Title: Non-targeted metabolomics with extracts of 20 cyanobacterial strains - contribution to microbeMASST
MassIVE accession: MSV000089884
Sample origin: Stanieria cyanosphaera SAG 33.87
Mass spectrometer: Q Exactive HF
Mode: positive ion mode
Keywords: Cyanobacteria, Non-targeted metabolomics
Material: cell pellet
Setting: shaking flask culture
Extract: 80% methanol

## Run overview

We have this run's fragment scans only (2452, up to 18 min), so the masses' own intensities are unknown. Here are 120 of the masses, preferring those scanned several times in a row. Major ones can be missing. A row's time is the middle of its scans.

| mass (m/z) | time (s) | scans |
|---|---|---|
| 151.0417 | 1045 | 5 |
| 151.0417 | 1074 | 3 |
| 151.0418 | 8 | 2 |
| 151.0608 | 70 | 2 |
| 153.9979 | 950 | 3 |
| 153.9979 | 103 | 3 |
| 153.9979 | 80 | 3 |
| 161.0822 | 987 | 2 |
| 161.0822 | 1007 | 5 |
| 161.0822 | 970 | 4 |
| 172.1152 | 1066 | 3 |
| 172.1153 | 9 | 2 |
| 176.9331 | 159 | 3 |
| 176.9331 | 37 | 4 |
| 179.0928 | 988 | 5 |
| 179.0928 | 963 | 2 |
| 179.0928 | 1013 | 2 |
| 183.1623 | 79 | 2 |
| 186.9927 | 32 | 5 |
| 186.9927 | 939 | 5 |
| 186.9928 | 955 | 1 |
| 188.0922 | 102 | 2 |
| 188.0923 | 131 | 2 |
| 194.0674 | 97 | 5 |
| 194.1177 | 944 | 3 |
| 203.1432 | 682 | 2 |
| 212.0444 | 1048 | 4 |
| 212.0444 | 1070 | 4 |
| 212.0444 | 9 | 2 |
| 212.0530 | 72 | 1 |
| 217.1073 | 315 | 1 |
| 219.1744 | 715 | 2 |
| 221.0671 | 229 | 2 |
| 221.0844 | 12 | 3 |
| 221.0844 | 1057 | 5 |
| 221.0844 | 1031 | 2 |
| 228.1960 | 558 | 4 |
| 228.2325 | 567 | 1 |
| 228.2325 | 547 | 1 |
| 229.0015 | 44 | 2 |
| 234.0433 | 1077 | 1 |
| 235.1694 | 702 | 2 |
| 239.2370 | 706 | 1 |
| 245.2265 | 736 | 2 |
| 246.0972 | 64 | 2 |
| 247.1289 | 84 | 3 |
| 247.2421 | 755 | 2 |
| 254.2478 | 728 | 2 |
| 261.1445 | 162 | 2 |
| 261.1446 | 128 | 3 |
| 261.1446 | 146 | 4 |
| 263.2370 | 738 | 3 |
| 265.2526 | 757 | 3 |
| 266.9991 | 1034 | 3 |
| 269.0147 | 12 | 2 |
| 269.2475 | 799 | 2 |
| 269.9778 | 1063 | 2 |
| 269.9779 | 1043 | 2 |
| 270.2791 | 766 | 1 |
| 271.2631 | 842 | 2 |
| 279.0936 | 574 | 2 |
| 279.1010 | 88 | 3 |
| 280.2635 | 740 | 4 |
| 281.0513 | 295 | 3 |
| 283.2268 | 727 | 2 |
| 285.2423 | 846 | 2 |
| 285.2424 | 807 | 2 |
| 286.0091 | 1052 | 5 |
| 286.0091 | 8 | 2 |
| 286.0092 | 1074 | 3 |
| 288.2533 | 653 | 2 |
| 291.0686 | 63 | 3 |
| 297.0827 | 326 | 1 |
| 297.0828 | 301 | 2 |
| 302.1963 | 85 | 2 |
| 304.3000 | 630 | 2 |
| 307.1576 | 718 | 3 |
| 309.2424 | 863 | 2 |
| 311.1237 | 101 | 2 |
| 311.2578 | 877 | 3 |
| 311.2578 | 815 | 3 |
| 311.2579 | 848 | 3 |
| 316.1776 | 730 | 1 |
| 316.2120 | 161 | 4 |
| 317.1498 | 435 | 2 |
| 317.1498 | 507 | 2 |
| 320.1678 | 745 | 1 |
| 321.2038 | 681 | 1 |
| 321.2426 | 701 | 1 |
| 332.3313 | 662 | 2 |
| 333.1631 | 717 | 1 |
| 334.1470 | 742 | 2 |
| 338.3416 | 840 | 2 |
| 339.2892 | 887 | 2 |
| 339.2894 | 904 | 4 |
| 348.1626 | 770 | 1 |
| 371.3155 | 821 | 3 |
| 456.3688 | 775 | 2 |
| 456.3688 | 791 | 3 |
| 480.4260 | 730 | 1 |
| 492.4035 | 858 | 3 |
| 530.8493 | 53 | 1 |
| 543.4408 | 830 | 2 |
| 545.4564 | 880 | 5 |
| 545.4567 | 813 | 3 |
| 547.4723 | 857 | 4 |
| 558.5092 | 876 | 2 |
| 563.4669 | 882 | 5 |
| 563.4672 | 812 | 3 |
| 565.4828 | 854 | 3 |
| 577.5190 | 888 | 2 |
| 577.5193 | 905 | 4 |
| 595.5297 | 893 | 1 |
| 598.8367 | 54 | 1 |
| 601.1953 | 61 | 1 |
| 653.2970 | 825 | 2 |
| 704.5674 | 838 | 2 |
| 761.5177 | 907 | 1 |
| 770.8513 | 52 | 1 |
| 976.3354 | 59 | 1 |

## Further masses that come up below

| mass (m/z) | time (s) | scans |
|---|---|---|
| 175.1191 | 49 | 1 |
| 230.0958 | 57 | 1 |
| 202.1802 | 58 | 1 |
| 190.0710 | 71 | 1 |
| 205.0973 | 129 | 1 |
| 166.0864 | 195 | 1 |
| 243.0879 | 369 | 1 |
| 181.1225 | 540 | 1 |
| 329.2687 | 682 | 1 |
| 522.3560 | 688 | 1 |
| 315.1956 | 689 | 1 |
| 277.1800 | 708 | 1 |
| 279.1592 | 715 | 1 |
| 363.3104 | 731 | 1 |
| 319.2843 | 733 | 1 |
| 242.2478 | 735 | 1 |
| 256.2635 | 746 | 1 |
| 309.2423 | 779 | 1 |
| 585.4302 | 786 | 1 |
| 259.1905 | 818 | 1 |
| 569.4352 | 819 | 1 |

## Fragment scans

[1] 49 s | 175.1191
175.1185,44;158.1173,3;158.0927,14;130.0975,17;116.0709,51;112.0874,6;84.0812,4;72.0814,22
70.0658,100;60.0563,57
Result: Level 2: Arginine | C6H14N4O2 | [M+H]+ | C(CCC(N)C(=O)O)NC(=N)N. Class: Organic acids and derivatives / Carboxylic acids and derivatives.
Fragment ions: 175.1185: precursor; 158.0927: C6H12N3O2+ (NH3 lost); 130.0975: C5H12N3O+ (CH3NO lost); 116.0709: C5H10NO2+ (CH5N3 lost); 112.0874: C5H10N3+ (CH5NO2 lost); 72.0814: C4H10N+ (C2H5N3O2 lost); 70.0658: C4H8N+ (C2H7N3O2 lost)

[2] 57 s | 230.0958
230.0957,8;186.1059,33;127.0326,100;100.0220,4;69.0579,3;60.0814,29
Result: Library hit: Ergothioneine; C9H15N3O2S; [M+H]+; C[N+](C)(C)C(Cc1c[nH]c(=S)[nH]1)C(=O)[O-]. Class: Organic acids and derivatives / Carboxylic acids and derivatives.
Fragment ions: 230.0957: precursor; 186.1059: C8H16N3S+ (CO2 lost); 127.0326: C5H7N2S+ (C4H9NO2 lost); 100.0220: C4H6NS+ (C5H10N2O2 lost); 60.0814: C3H10N+ protonated trimethylamine

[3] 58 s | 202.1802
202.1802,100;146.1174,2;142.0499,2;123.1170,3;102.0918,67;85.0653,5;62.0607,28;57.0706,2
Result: Level 2: 4-Hydroxy-1-(2-hydroxyethyl)-2,2,6,6-tetramethylpiperidine | C11H23NO2 | [M+H]+ | CC1(C)CC(O)CC(C)(C)N1CCO Isomers are not excluded.
Fragment ions: 202.1802: precursor; 146.1174: C7H16NO2+ (C4H8 lost); 123.1170: C9H15+; 102.0918: C5H12NO+ (C6H12O lost); 85.0653: C5H9O+ (C6H15NO lost); 62.0607: C2H8NO+ (C9H16O lost)

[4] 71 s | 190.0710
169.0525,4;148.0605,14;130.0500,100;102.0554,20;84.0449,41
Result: C7H11NO5, seen as [M+H]+. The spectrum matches N-acetyl-dl-glutamic acid, CC(O)=NC(CCC(=O)O)C(=O)O (MSI level 2). Belongs to Carboxylic acids and derivatives.
Fragment ions: 148.0605: C5H10NO4+ (C2H2O lost); 130.0500: C5H8NO3+ (C2H4O2 lost); 102.0554: C4H8NO2+ (C3H4O3 lost); 84.0449: C4H6NO+ (C3H6O4 lost)

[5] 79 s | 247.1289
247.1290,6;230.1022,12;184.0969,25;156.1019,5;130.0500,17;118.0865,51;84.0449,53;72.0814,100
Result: [M+H]+ of C10H18N2O5, probably gamma-glutamylvaline, CC(C)C(NC(=O)CCC(N)C(=O)O)C(=O)O. Class: Carboxylic acids and derivatives.
Fragment ions: 247.1290: precursor; 230.1022: C10H16NO5+ (NH3 lost); 184.0969: C9H14NO3+ (CH5NO2 lost); 156.1019: C8H14NO2+ (C2H5NO3 lost); 130.0500: C5H8NO3+ (C5H11NO2 lost); 118.0865: C5H12NO2+ (C5H7NO3 lost); 84.0449: C4H6NO+ (C6H13NO4 lost); 72.0814: C4H10N+ valine immonium
Possible structures for C10H18N2O5 [M+H]+ (probability): gamma-glutamylvaline, CC(C)C(NC(=O)CCC(N)C(=O)O)C(=O)O 0.71; 2-amino-5-[[(1S)-1-carboxybutyl]amino]-5-oxopentanoic acid, CCCC(NC(=O)CCC(N)C(=O)O)C(=O)O 0.04; something else 0.25

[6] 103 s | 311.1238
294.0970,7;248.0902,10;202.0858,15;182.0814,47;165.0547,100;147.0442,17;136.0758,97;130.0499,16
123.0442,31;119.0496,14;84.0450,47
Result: [M+H]+ of Glutamyltyrosine (C14H18N2O6); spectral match. NC(CCC(=O)NC(Cc1ccc(O)cc1)C(=O)O)C(=O)O. (Carboxylic acids and derivatives).
Fragment ions: 182.0814: C9H12NO3+ (C5H7NO3 lost); 165.0547: C9H9O3+ (C5H10N2O3 lost); 147.0442: C9H7O2+ (C5H12N2O4 lost); 136.0758: C8H10NO+ tyrosine immonium; 130.0499: C5H8NO3+ (C9H11NO3 lost); 123.0442: C7H7O2+ (C7H12N2O4 lost); 119.0496: C8H7O+ (C6H12N2O5 lost); 84.0450: C4H6NO+

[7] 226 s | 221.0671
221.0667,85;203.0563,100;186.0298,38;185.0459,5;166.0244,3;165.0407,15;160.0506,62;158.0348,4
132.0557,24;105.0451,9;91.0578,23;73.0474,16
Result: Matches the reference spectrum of 6-propionylpteridine-2,4(1H,3H)-dione. Formula C9H8N4O3, ion [M+H]+, structure c12ncc(C(=O)CC)nc1c(=O)[nH]c(=O)[nH]2. Class: Pteridines and derivatives.
Fragment ions: 221.0667: precursor; 203.0563: C9H7N4O2+ (H2O lost); 185.0459: C9H5N4O+ (2 H2O lost); 166.0244: C6H4N3O3+ (C3H5N lost); 165.0407: C6H5N4O2+ (C3H4O lost); 160.0506: C8H6N3O+ (CH3NO2 lost); 132.0557: C7H6N3+ (C2H3NO3 lost); 105.0451: C6H5N2+ (C3H4N2O3 lost)

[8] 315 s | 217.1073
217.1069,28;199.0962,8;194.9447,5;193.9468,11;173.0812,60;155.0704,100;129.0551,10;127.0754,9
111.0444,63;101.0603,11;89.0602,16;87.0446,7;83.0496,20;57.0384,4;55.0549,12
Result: Tentatively Lactone G (AA-DEG), O=C1CCCCC(=O)OCCOCCO1 (C10H16O5, [M+H]+).
Fragment ions: 217.1069: precursor; 199.0962: C10H15O4+ (H2O lost); 173.0812: C8H13O4+ (C2H4O lost); 155.0704: C8H11O3+ (C2H6O2 lost); 129.0551: C6H9O3+ (C4H8O2 lost); 127.0754: C7H11O2+ (C3H6O3 lost); 111.0444: C6H7O2+ (C4H10O3 lost); 101.0603: C5H9O2+ (C5H8O3 lost); 89.0602: C4H9O2+ (C6H8O3 lost); 87.0446: C4H7O2+ (C6H10O3 lost); 83.0496: C5H7O+ (C5H10O4 lost); 55.0549: C4H7+ (C6H10O5 lost)
Possible structures for C10H16O5 [M+H]+ (probability): Lactone G (AA-DEG), O=C1CCCCC(=O)OCCOCCO1 0.61; something else 0.39

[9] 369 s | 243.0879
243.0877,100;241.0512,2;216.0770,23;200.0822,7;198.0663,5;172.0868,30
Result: C12H10N4O2, seen as [M+H]+; assigned to lumichrome, Cc1cc2nc3[nH]c(=O)[nH]c(=O)c3nc2cc1C. Class: Pteridines and derivatives.
Fragment ions: 243.0877: precursor; 216.0770: C11H10N3O2+ (HCN lost); 200.0822: C11H10N3O+ (HNCO lost); 198.0663: C11H8N3O+ (CH3NO lost); 172.0868: C10H10N3+ (C2HNO2 lost)
Possible structures for C12H10N4O2 [M+H]+ (probability): lumichrome, Cc1cc2nc3[nH]c(=O)[nH]c(=O)c3nc2cc1C 0.95; something else 0.05

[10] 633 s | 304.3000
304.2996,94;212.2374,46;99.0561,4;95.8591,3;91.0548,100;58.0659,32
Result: [M]+ of C21H38N: Benzododecinium, CCCCCCCCCCCC[N+](C)(C)Cc1ccccc1, or an isomer much like it. Class: Benzene and substituted derivatives.
Fragment ions: 304.2996: precursor; 212.2374: C14H30N+ (C7H8 lost); 91.0548: C7H7+; 58.0659: C3H8N+

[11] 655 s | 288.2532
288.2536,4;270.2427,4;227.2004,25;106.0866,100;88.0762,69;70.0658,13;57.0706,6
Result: [M+H]+, C16H33NO3, CCCCCCCCCCCC(=O)N(CCO)CCO, Lauryl diethanolamide [level 2] Branching and double-bond position are not determined by this spectrum. Belongs to Lipids and lipid-like molecules > Fatty Acyls.
Fragment ions: 288.2536: precursor; 270.2427: C16H32NO2+ (H2O lost); 227.2004: C14H27O2+ (C2H7NO lost); 106.0866: C4H12NO2+ (C12H22O lost); 88.0762: C4H10NO+; 70.0658: C4H8N+; 57.0706: C4H9+

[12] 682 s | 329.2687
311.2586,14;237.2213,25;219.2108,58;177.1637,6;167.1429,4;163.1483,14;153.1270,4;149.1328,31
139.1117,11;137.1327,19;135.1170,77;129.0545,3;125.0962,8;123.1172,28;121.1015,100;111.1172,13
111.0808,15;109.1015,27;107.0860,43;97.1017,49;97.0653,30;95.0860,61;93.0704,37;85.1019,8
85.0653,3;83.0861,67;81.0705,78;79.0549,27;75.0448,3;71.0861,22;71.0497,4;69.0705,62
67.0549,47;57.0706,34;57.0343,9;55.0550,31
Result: [M+H]+ of MG 16:1, C19H36O4.
Fragment ions: 311.2586: C19H35O3+ (H2O lost); 237.2213: C16H29O+ (C3H8O3 lost); 219.2108: C16H27+; 177.1637: C13H21+; 163.1483: C12H19+; 149.1328: C11H17+; 139.1117: C9H15O+ (C10H22O3 lost); 137.1327: C10H17+ (C9H20O4 lost); 135.1170: C10H15+; 125.0962: C8H13O+; 123.1172: C9H15+; 121.1015: C9H13+; 111.1172: C8H15+; 111.0808: C7H11O+; 109.1015: C8H13+; 107.0860: C8H11+; 97.1017: C7H13+; 97.0653: C6H9O+; 95.0860: C7H11+; 93.0704: C7H9+; 85.1019: C6H13+; 83.0861: C6H11+; 81.0705: C6H9+; 79.0549: C6H7+; 71.0861: C5H11+; 71.0497: C4H7O+; 69.0705: C5H9+; 67.0549: C5H7+; 57.0706: C4H9+; 57.0343: C3H5O+; 55.0550: C4H7+

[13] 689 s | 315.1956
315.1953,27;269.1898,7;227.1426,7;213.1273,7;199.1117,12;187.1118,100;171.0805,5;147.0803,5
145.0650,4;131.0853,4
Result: Neutral formula C20H26O3 ([M+H]+); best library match 1,4a-dimethyl-9-oxo-7-propan-2-yl-3,4,10,10a-tetrahydro-2H-phenanthrene-1-carboxylic acid, SMILES CC(C)c1ccc2c(c1)C(=O)CC1C(C)(C(=O)O)CCCC21C. Compound class: Lipids and lipid-like molecules / Prenol lipids.
Fragment ions: 315.1953: precursor; 213.1273: C15H17O+ (C5H10O2 lost); 199.1117: C14H15O+ (C6H12O2 lost); 187.1118: C13H15O+ (C7H12O2 lost); 171.0805: C12H11O+ (C8H16O2 lost); 147.0803: C10H11O+ (C10H16O2 lost); 145.0650: C10H9O+ (C10H18O2 lost); 131.0853: C10H11+ (C10H16O3 lost)

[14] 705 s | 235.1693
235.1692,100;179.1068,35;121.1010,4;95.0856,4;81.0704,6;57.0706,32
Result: Tentatively 3,5-Ditert-butyl-4-hydroxybenzaldehyde, CC(C)(C)c1cc(C=O)cc(C(C)(C)C)c1O or a related isomer (C15H22O2, [M+H]+).
Fragment ions: 235.1692: precursor; 179.1068: C11H15O2+ (C4H8 lost); 121.1010: C9H13+ (C6H10O2 lost); 95.0856: C7H11+ (C8H12O2 lost); 81.0704: C6H9+ (C9H14O2 lost); 57.0706: C4H9+ (C11H14O2 lost)
Possible structures for C15H22O2 [M+H]+ (probability): 3,5-Ditert-butyl-4-hydroxybenzaldehyde, CC(C)(C)c1cc(C=O)cc(C(C)(C)C)c1O 0.43; 3,5-Di-tert-butylsalicylaldehyde, CC(C)(C)c1cc(C=O)c(O)c(C(C)(C)C)c1 0.06; something else 0.51

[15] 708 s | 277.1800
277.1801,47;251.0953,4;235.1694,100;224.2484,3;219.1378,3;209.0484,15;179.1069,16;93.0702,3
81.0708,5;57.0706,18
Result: Tentatively (2,6-ditert-butyl-4-formylphenyl) acetate, CC(=O)Oc1c(C(C)(C)C)cc(C=O)cc1C(C)(C)C or a related isomer (C17H24O3, [M+H]+).
Fragment ions: 277.1801: precursor; 235.1694: C15H23O2+ (C2H2O lost); 179.1069: C11H15O2+ (C6H10O lost); 81.0708: C6H9+ (C11H16O3 lost); 57.0706: C4H9+
Possible structures for C17H24O3 [M+H]+ (probability): (2,6-ditert-butyl-4-formylphenyl) acetate, CC(=O)Oc1c(C(C)(C)C)cc(C=O)cc1C(C)(C)C 0.21; (2,4-ditert-butyl-6-formylphenyl) acetate, CC(=O)Oc1c(C=O)cc(C(C)(C)C)cc1C(C)(C)C 0.05; (3,6-ditert-butyl-2-formylphenyl) acetate, CC(=O)Oc1c(C(C)(C)C)ccc(C(C)(C)C)c1C=O 0.03; CC(=O)OC=C1C=C(C(C)(C)C)C(=O)C(C(C)(C)C)=C1 0.03; something else 0.68

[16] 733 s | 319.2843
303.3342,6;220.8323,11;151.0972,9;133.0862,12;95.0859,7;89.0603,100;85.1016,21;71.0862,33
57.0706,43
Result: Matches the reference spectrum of Triethylene Glycol Monododecyl Ether. Formula C18H38O4, ion [M+H]+, structure CCCCCCCCCCCCOCCOCCOCCO. Chain isomers are possible.
Fragment ions: 151.0972: C6H15O4+ (C12H24 lost); 85.1016: C6H13+; 71.0862: C5H11+; 57.0706: C4H9+

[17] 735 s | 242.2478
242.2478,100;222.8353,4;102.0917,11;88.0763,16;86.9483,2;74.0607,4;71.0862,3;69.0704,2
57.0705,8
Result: Tentatively Pentadecanamide, CCCCCCCCCCCCCCC(N)=O or a related isomer (C15H31NO, [M+H]+). Class: Fatty Acyls.
Fragment ions: 242.2478: precursor; 102.0917: C5H12NO+ (C10H20 lost); 88.0763: C4H10NO+ (C11H22 lost); 74.0607: C3H8NO+ (C12H24 lost); 71.0862: C5H11+ (C10H21NO lost); 69.0704: C5H9+ (C10H23NO lost); 57.0705: C4H9+ (C11H23NO lost)
Possible structures for C15H31NO [M+H]+ (probability): Pentadecanamide, CCCCCCCCCCCCCCC(N)=O 0.29; something else 0.71

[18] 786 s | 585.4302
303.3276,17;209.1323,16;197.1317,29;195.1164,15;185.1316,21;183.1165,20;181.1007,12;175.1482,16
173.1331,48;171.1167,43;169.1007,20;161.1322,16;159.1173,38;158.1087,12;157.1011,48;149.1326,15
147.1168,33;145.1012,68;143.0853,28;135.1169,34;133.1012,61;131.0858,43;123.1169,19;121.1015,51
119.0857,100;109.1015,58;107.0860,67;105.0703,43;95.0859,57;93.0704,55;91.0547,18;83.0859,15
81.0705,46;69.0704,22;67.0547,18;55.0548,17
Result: [M+H]+ of C40H56O3. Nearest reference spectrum Antheraxanthin, C1(C=CC(C)=CC=CC(C)=CC=CC=C(C)C=CC=C(C)C=CC23OC2(C)CC(O)CC3(C)C)=C(C)CC(O)CC1(C)C; the fit is partial, so an isomer is as likely. Compound class: Lipids and lipid-like molecules / Prenol lipids.
Fragment ions: 209.1323: C16H17+; 183.1165: C14H15+; 175.1482: C13H19+; 173.1331: C13H17+; 171.1167: C13H15+; 169.1007: C13H13+; 161.1322: C12H17+; 159.1173: C12H15+; 158.1087: C12H14+•; 157.1011: C12H13+; 147.1168: C11H15+; 145.1012: C11H13+; 143.0853: C11H11+; 135.1169: C10H15+; 133.1012: C10H13+; 131.0858: C10H11+; 121.1015: C9H13+; 119.0857: C9H11+; 109.1015: C8H13+; 107.0860: C8H11+; 105.0703: C8H9+; 95.0859: C7H11+; 93.0704: C7H9+

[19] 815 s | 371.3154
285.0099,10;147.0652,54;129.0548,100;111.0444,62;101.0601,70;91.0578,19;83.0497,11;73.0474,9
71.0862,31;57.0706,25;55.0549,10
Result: Neutral formula C22H42O4 ([M+H]+); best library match Di(2-ethylhexyl) adipate, SMILES CCCCC(CC)COC(=O)CCCCC(=O)OCC(CC)CCCC. Compound class: Fatty Acyls.
Fragment ions: 147.0652: C6H11O4+; 129.0548: C6H9O3+; 111.0444: C6H7O2+; 101.0601: C5H9O2+; 83.0497: C5H7O+; 71.0862: C5H11+; 57.0706: C4H9+; 55.0549: C4H7+

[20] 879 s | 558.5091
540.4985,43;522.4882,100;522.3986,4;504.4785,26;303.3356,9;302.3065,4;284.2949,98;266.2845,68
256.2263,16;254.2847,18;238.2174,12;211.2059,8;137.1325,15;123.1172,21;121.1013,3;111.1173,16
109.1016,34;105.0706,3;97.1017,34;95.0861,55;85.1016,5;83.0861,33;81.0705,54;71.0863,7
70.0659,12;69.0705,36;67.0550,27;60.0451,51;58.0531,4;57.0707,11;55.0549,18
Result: Probably Cer 33:0;O4, C33H67NO5, as [M+H]+.
Fragment ions: 522.4882: C33H64NO3+ (2 H2O lost); 504.4785: C33H62NO2+ (3 H2O lost); 302.3065: C18H40NO2+; 284.2949: C18H38NO+; 266.2845: C18H36N+; 254.2847: C17H36N+; 238.2174: C15H28NO+; 211.2059: C14H27O+; 137.1325: C10H17+; 123.1172: C9H15+; 111.1173: C8H15+; 109.1016: C8H13+; 97.1017: C7H13+; 95.0861: C7H11+; 85.1016: C6H13+; 83.0861: C6H11+; 81.0705: C6H9+; 71.0863: C5H11+; 70.0659: C4H8N+; 69.0705: C5H9+; 67.0550: C5H7+; 60.0451: C2H6NO+; 57.0707: C4H9+; 55.0549: C4H7+

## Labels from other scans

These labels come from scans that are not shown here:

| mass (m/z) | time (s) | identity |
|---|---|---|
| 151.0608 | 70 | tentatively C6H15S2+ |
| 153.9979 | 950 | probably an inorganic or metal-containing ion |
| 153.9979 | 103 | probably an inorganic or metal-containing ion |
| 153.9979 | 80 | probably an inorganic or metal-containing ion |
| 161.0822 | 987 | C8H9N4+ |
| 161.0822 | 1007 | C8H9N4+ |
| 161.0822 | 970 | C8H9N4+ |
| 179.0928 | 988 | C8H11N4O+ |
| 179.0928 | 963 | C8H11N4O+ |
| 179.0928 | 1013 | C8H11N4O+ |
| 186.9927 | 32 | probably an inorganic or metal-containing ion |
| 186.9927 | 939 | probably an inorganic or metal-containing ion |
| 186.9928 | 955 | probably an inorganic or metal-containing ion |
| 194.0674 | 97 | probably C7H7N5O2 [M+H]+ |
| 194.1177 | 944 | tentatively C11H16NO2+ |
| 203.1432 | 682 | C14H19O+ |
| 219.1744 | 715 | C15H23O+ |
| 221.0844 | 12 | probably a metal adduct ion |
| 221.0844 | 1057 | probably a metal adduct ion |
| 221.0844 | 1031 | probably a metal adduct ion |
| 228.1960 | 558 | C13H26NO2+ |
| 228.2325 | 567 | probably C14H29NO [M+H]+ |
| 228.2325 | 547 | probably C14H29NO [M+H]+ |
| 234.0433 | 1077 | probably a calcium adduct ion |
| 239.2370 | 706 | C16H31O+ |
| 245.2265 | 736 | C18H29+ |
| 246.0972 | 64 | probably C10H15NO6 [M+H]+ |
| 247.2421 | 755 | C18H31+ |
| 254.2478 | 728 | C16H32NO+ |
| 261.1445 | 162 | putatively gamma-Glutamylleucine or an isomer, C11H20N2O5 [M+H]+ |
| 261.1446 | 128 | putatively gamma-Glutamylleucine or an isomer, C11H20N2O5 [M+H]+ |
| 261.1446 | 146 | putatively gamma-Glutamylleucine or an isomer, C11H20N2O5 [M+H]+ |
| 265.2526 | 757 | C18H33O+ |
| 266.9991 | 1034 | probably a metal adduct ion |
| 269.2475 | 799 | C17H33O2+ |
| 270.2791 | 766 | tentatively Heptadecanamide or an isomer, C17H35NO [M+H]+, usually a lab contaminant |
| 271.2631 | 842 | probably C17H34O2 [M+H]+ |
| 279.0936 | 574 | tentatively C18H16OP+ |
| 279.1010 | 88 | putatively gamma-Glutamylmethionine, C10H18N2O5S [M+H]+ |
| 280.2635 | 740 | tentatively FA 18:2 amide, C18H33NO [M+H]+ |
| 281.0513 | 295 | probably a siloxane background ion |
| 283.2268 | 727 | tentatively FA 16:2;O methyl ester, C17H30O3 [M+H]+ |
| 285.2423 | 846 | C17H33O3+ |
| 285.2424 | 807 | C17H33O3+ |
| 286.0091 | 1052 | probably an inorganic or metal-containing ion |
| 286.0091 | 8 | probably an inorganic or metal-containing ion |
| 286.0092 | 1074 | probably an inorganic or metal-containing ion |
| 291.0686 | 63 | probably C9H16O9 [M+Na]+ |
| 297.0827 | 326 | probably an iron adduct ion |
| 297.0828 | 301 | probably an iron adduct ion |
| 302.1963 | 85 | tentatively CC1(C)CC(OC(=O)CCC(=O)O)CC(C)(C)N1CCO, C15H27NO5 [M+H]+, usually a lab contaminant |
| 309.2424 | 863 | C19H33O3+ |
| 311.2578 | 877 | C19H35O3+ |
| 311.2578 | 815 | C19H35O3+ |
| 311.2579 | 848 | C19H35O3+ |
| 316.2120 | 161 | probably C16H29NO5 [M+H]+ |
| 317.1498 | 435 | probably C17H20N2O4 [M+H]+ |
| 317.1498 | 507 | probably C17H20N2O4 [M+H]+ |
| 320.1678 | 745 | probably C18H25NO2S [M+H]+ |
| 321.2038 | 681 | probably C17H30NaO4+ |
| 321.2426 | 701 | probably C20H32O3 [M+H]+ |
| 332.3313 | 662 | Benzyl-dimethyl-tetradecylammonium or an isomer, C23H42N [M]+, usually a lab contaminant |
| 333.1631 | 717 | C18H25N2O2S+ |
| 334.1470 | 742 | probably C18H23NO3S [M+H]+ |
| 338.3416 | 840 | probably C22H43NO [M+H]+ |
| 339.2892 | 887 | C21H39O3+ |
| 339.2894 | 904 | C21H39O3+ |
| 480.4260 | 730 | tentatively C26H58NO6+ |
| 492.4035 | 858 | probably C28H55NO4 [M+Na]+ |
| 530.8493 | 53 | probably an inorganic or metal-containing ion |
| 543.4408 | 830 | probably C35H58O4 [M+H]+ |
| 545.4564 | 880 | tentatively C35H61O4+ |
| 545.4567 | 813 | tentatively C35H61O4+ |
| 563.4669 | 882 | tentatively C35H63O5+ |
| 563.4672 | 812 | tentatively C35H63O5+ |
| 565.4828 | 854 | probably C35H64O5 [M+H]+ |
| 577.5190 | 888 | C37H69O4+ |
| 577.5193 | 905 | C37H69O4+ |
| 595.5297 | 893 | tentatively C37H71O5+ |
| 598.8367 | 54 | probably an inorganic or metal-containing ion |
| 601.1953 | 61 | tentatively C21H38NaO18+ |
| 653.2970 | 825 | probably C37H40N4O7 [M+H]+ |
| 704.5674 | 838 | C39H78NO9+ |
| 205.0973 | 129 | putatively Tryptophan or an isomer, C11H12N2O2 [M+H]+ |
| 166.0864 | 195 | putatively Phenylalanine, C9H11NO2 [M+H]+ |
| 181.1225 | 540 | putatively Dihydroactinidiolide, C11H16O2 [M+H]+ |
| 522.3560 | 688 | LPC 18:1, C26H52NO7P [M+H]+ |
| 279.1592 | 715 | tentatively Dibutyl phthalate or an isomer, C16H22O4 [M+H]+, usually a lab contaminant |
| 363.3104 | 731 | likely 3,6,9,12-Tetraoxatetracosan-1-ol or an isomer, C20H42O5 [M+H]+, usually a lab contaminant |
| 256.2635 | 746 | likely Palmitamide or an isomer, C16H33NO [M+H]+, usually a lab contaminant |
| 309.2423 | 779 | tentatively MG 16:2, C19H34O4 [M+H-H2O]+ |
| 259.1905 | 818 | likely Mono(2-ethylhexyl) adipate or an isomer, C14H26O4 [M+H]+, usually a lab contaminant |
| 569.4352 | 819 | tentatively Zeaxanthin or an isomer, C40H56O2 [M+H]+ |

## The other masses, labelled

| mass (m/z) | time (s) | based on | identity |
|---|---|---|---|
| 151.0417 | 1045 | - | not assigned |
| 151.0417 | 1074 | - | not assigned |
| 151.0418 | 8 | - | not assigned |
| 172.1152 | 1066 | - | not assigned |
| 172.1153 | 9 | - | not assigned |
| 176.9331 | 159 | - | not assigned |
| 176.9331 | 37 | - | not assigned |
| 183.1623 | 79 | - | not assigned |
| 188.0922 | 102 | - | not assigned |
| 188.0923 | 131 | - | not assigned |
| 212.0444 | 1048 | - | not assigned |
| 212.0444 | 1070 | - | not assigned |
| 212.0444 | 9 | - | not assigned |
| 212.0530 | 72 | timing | probably [M+Na]+ of the molecule that gives 190.0710 (putatively N-acetyl-dl-glutamic acid) |
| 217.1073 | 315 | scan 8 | tentatively Lactone G (AA-DEG), C10H16O5 [M+H]+, usually a lab contaminant |
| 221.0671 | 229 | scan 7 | putatively 6-propionylpteridine-2,4(1H,3H)-dione, C9H8N4O3 [M+H]+ |
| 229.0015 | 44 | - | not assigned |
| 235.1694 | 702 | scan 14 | tentatively 3,5-Ditert-butyl-4-hydroxybenzaldehyde or an isomer, C15H22O2 [M+H]+, usually a lab contaminant |
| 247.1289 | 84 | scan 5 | likely gamma-glutamylvaline, C10H18N2O5 [M+H]+ |
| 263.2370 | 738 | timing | probably [M+H-NH3]+ of the molecule that gives 280.2635 (tentatively FA 18:2 amide) |
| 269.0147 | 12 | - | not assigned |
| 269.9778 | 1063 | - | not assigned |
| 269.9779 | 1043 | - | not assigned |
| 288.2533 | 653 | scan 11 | putatively Lauryl diethanolamide or an isomer, C16H33NO3 [M+H]+, usually a lab contaminant |
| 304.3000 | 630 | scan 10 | Benzododecinium or an isomer, C21H38N [M]+, usually a lab contaminant |
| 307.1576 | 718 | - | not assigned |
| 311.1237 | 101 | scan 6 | putatively Glutamyltyrosine, C14H18N2O6 [M+H]+ |
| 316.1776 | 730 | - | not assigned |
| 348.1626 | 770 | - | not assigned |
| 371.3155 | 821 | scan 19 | putatively Di(2-ethylhexyl) adipate, C22H42O4 [M+H]+, usually a lab contaminant |
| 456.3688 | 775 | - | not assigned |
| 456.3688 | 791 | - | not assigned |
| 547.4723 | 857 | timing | probably [M+H-H2O]+ of the molecule that gives 565.4828 (C35H64O5) |
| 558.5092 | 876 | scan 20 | likely Cer 33:0;O4, C33H67NO5 [M+H]+ |
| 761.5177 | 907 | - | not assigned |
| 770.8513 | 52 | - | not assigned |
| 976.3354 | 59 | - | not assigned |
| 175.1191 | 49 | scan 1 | putatively Arginine, C6H14N4O2 [M+H]+ |
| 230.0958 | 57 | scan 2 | putatively Ergothioneine, C9H15N3O2S [M+H]+ |
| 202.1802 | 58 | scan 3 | putatively 4-Hydroxy-1-(2-hydroxyethyl)-2,2,6,6-tetramethylpiperidine, C11H23NO2 [M+H]+, usually a lab contaminant |
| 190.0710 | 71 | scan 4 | putatively N-acetyl-dl-glutamic acid, C7H11NO5 [M+H]+ |
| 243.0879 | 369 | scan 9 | lumichrome, C12H10N4O2 [M+H]+ |
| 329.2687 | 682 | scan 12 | MG 16:1, C19H36O4 [M+H]+ |
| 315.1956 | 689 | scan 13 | putatively 1,4a-dimethyl-9-oxo-7-propan-2-yl-3,4,10,10a-tetrahydro-2H-phenanthrene-1-carboxylic acid, C20H26O3 [M+H]+ |
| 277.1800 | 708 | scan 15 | tentatively (2,6-ditert-butyl-4-formylphenyl) acetate or an isomer, C17H24O3 [M+H]+, usually a lab contaminant |
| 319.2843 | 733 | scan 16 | putatively Triethylene Glycol Monododecyl Ether or an isomer, C18H38O4 [M+H]+, usually a lab contaminant |
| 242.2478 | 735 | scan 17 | tentatively Pentadecanamide or an isomer, C15H31NO [M+H]+ |
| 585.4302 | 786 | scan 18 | tentatively Antheraxanthin or an isomer, C40H56O3 [M+H]+ |

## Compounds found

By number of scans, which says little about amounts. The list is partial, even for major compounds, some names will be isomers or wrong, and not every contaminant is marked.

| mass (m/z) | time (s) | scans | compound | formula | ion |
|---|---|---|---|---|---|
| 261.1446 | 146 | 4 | putatively gamma-Glutamylleucine or an isomer | C11H20N2O5 | [M+H]+ |
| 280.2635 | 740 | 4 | tentatively FA 18:2 amide | C18H33NO | [M+H]+ |
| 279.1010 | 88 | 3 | putatively gamma-Glutamylmethionine | C10H18N2O5S | [M+H]+ |
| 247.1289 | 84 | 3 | likely gamma-glutamylvaline | C10H18N2O5 | [M+H]+ |
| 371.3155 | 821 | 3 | putatively Di(2-ethylhexyl) adipate, usually a lab contaminant | C22H42O4 | [M+H]+ |
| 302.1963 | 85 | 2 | tentatively CC1(C)CC(OC(=O)CCC(=O)O)CC(C)(C)N1CCO, usually a lab contaminant | C15H27NO5 | [M+H]+ |
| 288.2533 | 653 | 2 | putatively Lauryl diethanolamide or an isomer, usually a lab contaminant | C16H33NO3 | [M+H]+ |
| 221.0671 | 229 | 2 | putatively 6-propionylpteridine-2,4(1H,3H)-dione | C9H8N4O3 | [M+H]+ |
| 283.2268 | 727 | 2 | tentatively FA 16:2;O methyl ester | C17H30O3 | [M+H]+ |
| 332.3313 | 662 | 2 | Benzyl-dimethyl-tetradecylammonium or an isomer, usually a lab contaminant | C23H42N | [M]+ |
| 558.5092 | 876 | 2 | likely Cer 33:0;O4 | C33H67NO5 | [M+H]+ |
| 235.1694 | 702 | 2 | tentatively 3,5-Ditert-butyl-4-hydroxybenzaldehyde or an isomer, usually a lab contaminant | C15H22O2 | [M+H]+ |
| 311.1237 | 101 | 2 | putatively Glutamyltyrosine | C14H18N2O6 | [M+H]+ |
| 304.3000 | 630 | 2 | Benzododecinium or an isomer, usually a lab contaminant | C21H38N | [M]+ |
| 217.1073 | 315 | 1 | tentatively Lactone G (AA-DEG), usually a lab contaminant | C10H16O5 | [M+H]+ |
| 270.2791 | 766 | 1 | tentatively Heptadecanamide or an isomer, usually a lab contaminant | C17H35NO | [M+H]+ |
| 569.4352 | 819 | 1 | tentatively Zeaxanthin or an isomer | C40H56O2 | [M+H]+ |
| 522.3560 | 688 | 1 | LPC 18:1 | C26H52NO7P | [M+H]+ |
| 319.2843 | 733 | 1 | putatively Triethylene Glycol Monododecyl Ether or an isomer, usually a lab contaminant | C18H38O4 | [M+H]+ |
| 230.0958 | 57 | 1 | putatively Ergothioneine | C9H15N3O2S | [M+H]+ |
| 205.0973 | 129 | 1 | putatively Tryptophan or an isomer | C11H12N2O2 | [M+H]+ |
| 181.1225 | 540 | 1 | putatively Dihydroactinidiolide | C11H16O2 | [M+H]+ |
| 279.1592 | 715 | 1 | tentatively Dibutyl phthalate or an isomer, usually a lab contaminant | C16H22O4 | [M+H]+ |
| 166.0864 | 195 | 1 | putatively Phenylalanine | C9H11NO2 | [M+H]+ |
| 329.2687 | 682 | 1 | MG 16:1 | C19H36O4 | [M+H]+ |
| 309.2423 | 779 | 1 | tentatively MG 16:2 | C19H34O4 | [M+H-H2O]+ |
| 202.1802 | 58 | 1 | putatively 4-Hydroxy-1-(2-hydroxyethyl)-2,2,6,6-tetramethylpiperidine, usually a lab contaminant | C11H23NO2 | [M+H]+ |
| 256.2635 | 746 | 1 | likely Palmitamide or an isomer, usually a lab contaminant | C16H33NO | [M+H]+ |
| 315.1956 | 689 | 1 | putatively 1,4a-dimethyl-9-oxo-7-propan-2-yl-3,4,10,10a-tetrahydro-2H-phenanthrene-1-carboxylic acid | C20H26O3 | [M+H]+ |
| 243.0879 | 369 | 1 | lumichrome | C12H10N4O2 | [M+H]+ |
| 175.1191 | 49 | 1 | putatively Arginine | C6H14N4O2 | [M+H]+ |
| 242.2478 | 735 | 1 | tentatively Pentadecanamide or an isomer | C15H31NO | [M+H]+ |
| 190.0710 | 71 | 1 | putatively N-acetyl-dl-glutamic acid | C7H11NO5 | [M+H]+ |
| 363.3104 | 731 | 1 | likely 3,6,9,12-Tetraoxatetracosan-1-ol or an isomer, usually a lab contaminant | C20H42O5 | [M+H]+ |
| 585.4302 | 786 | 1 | tentatively Antheraxanthin or an isomer | C40H56O3 | [M+H]+ |
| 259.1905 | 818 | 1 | likely Mono(2-ethylhexyl) adipate or an isomer, usually a lab contaminant | C14H26O4 | [M+H]+ |
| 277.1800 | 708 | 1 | tentatively (2,6-ditert-butyl-4-formylphenyl) acetate or an isomer, usually a lab contaminant | C17H24O3 | [M+H]+ |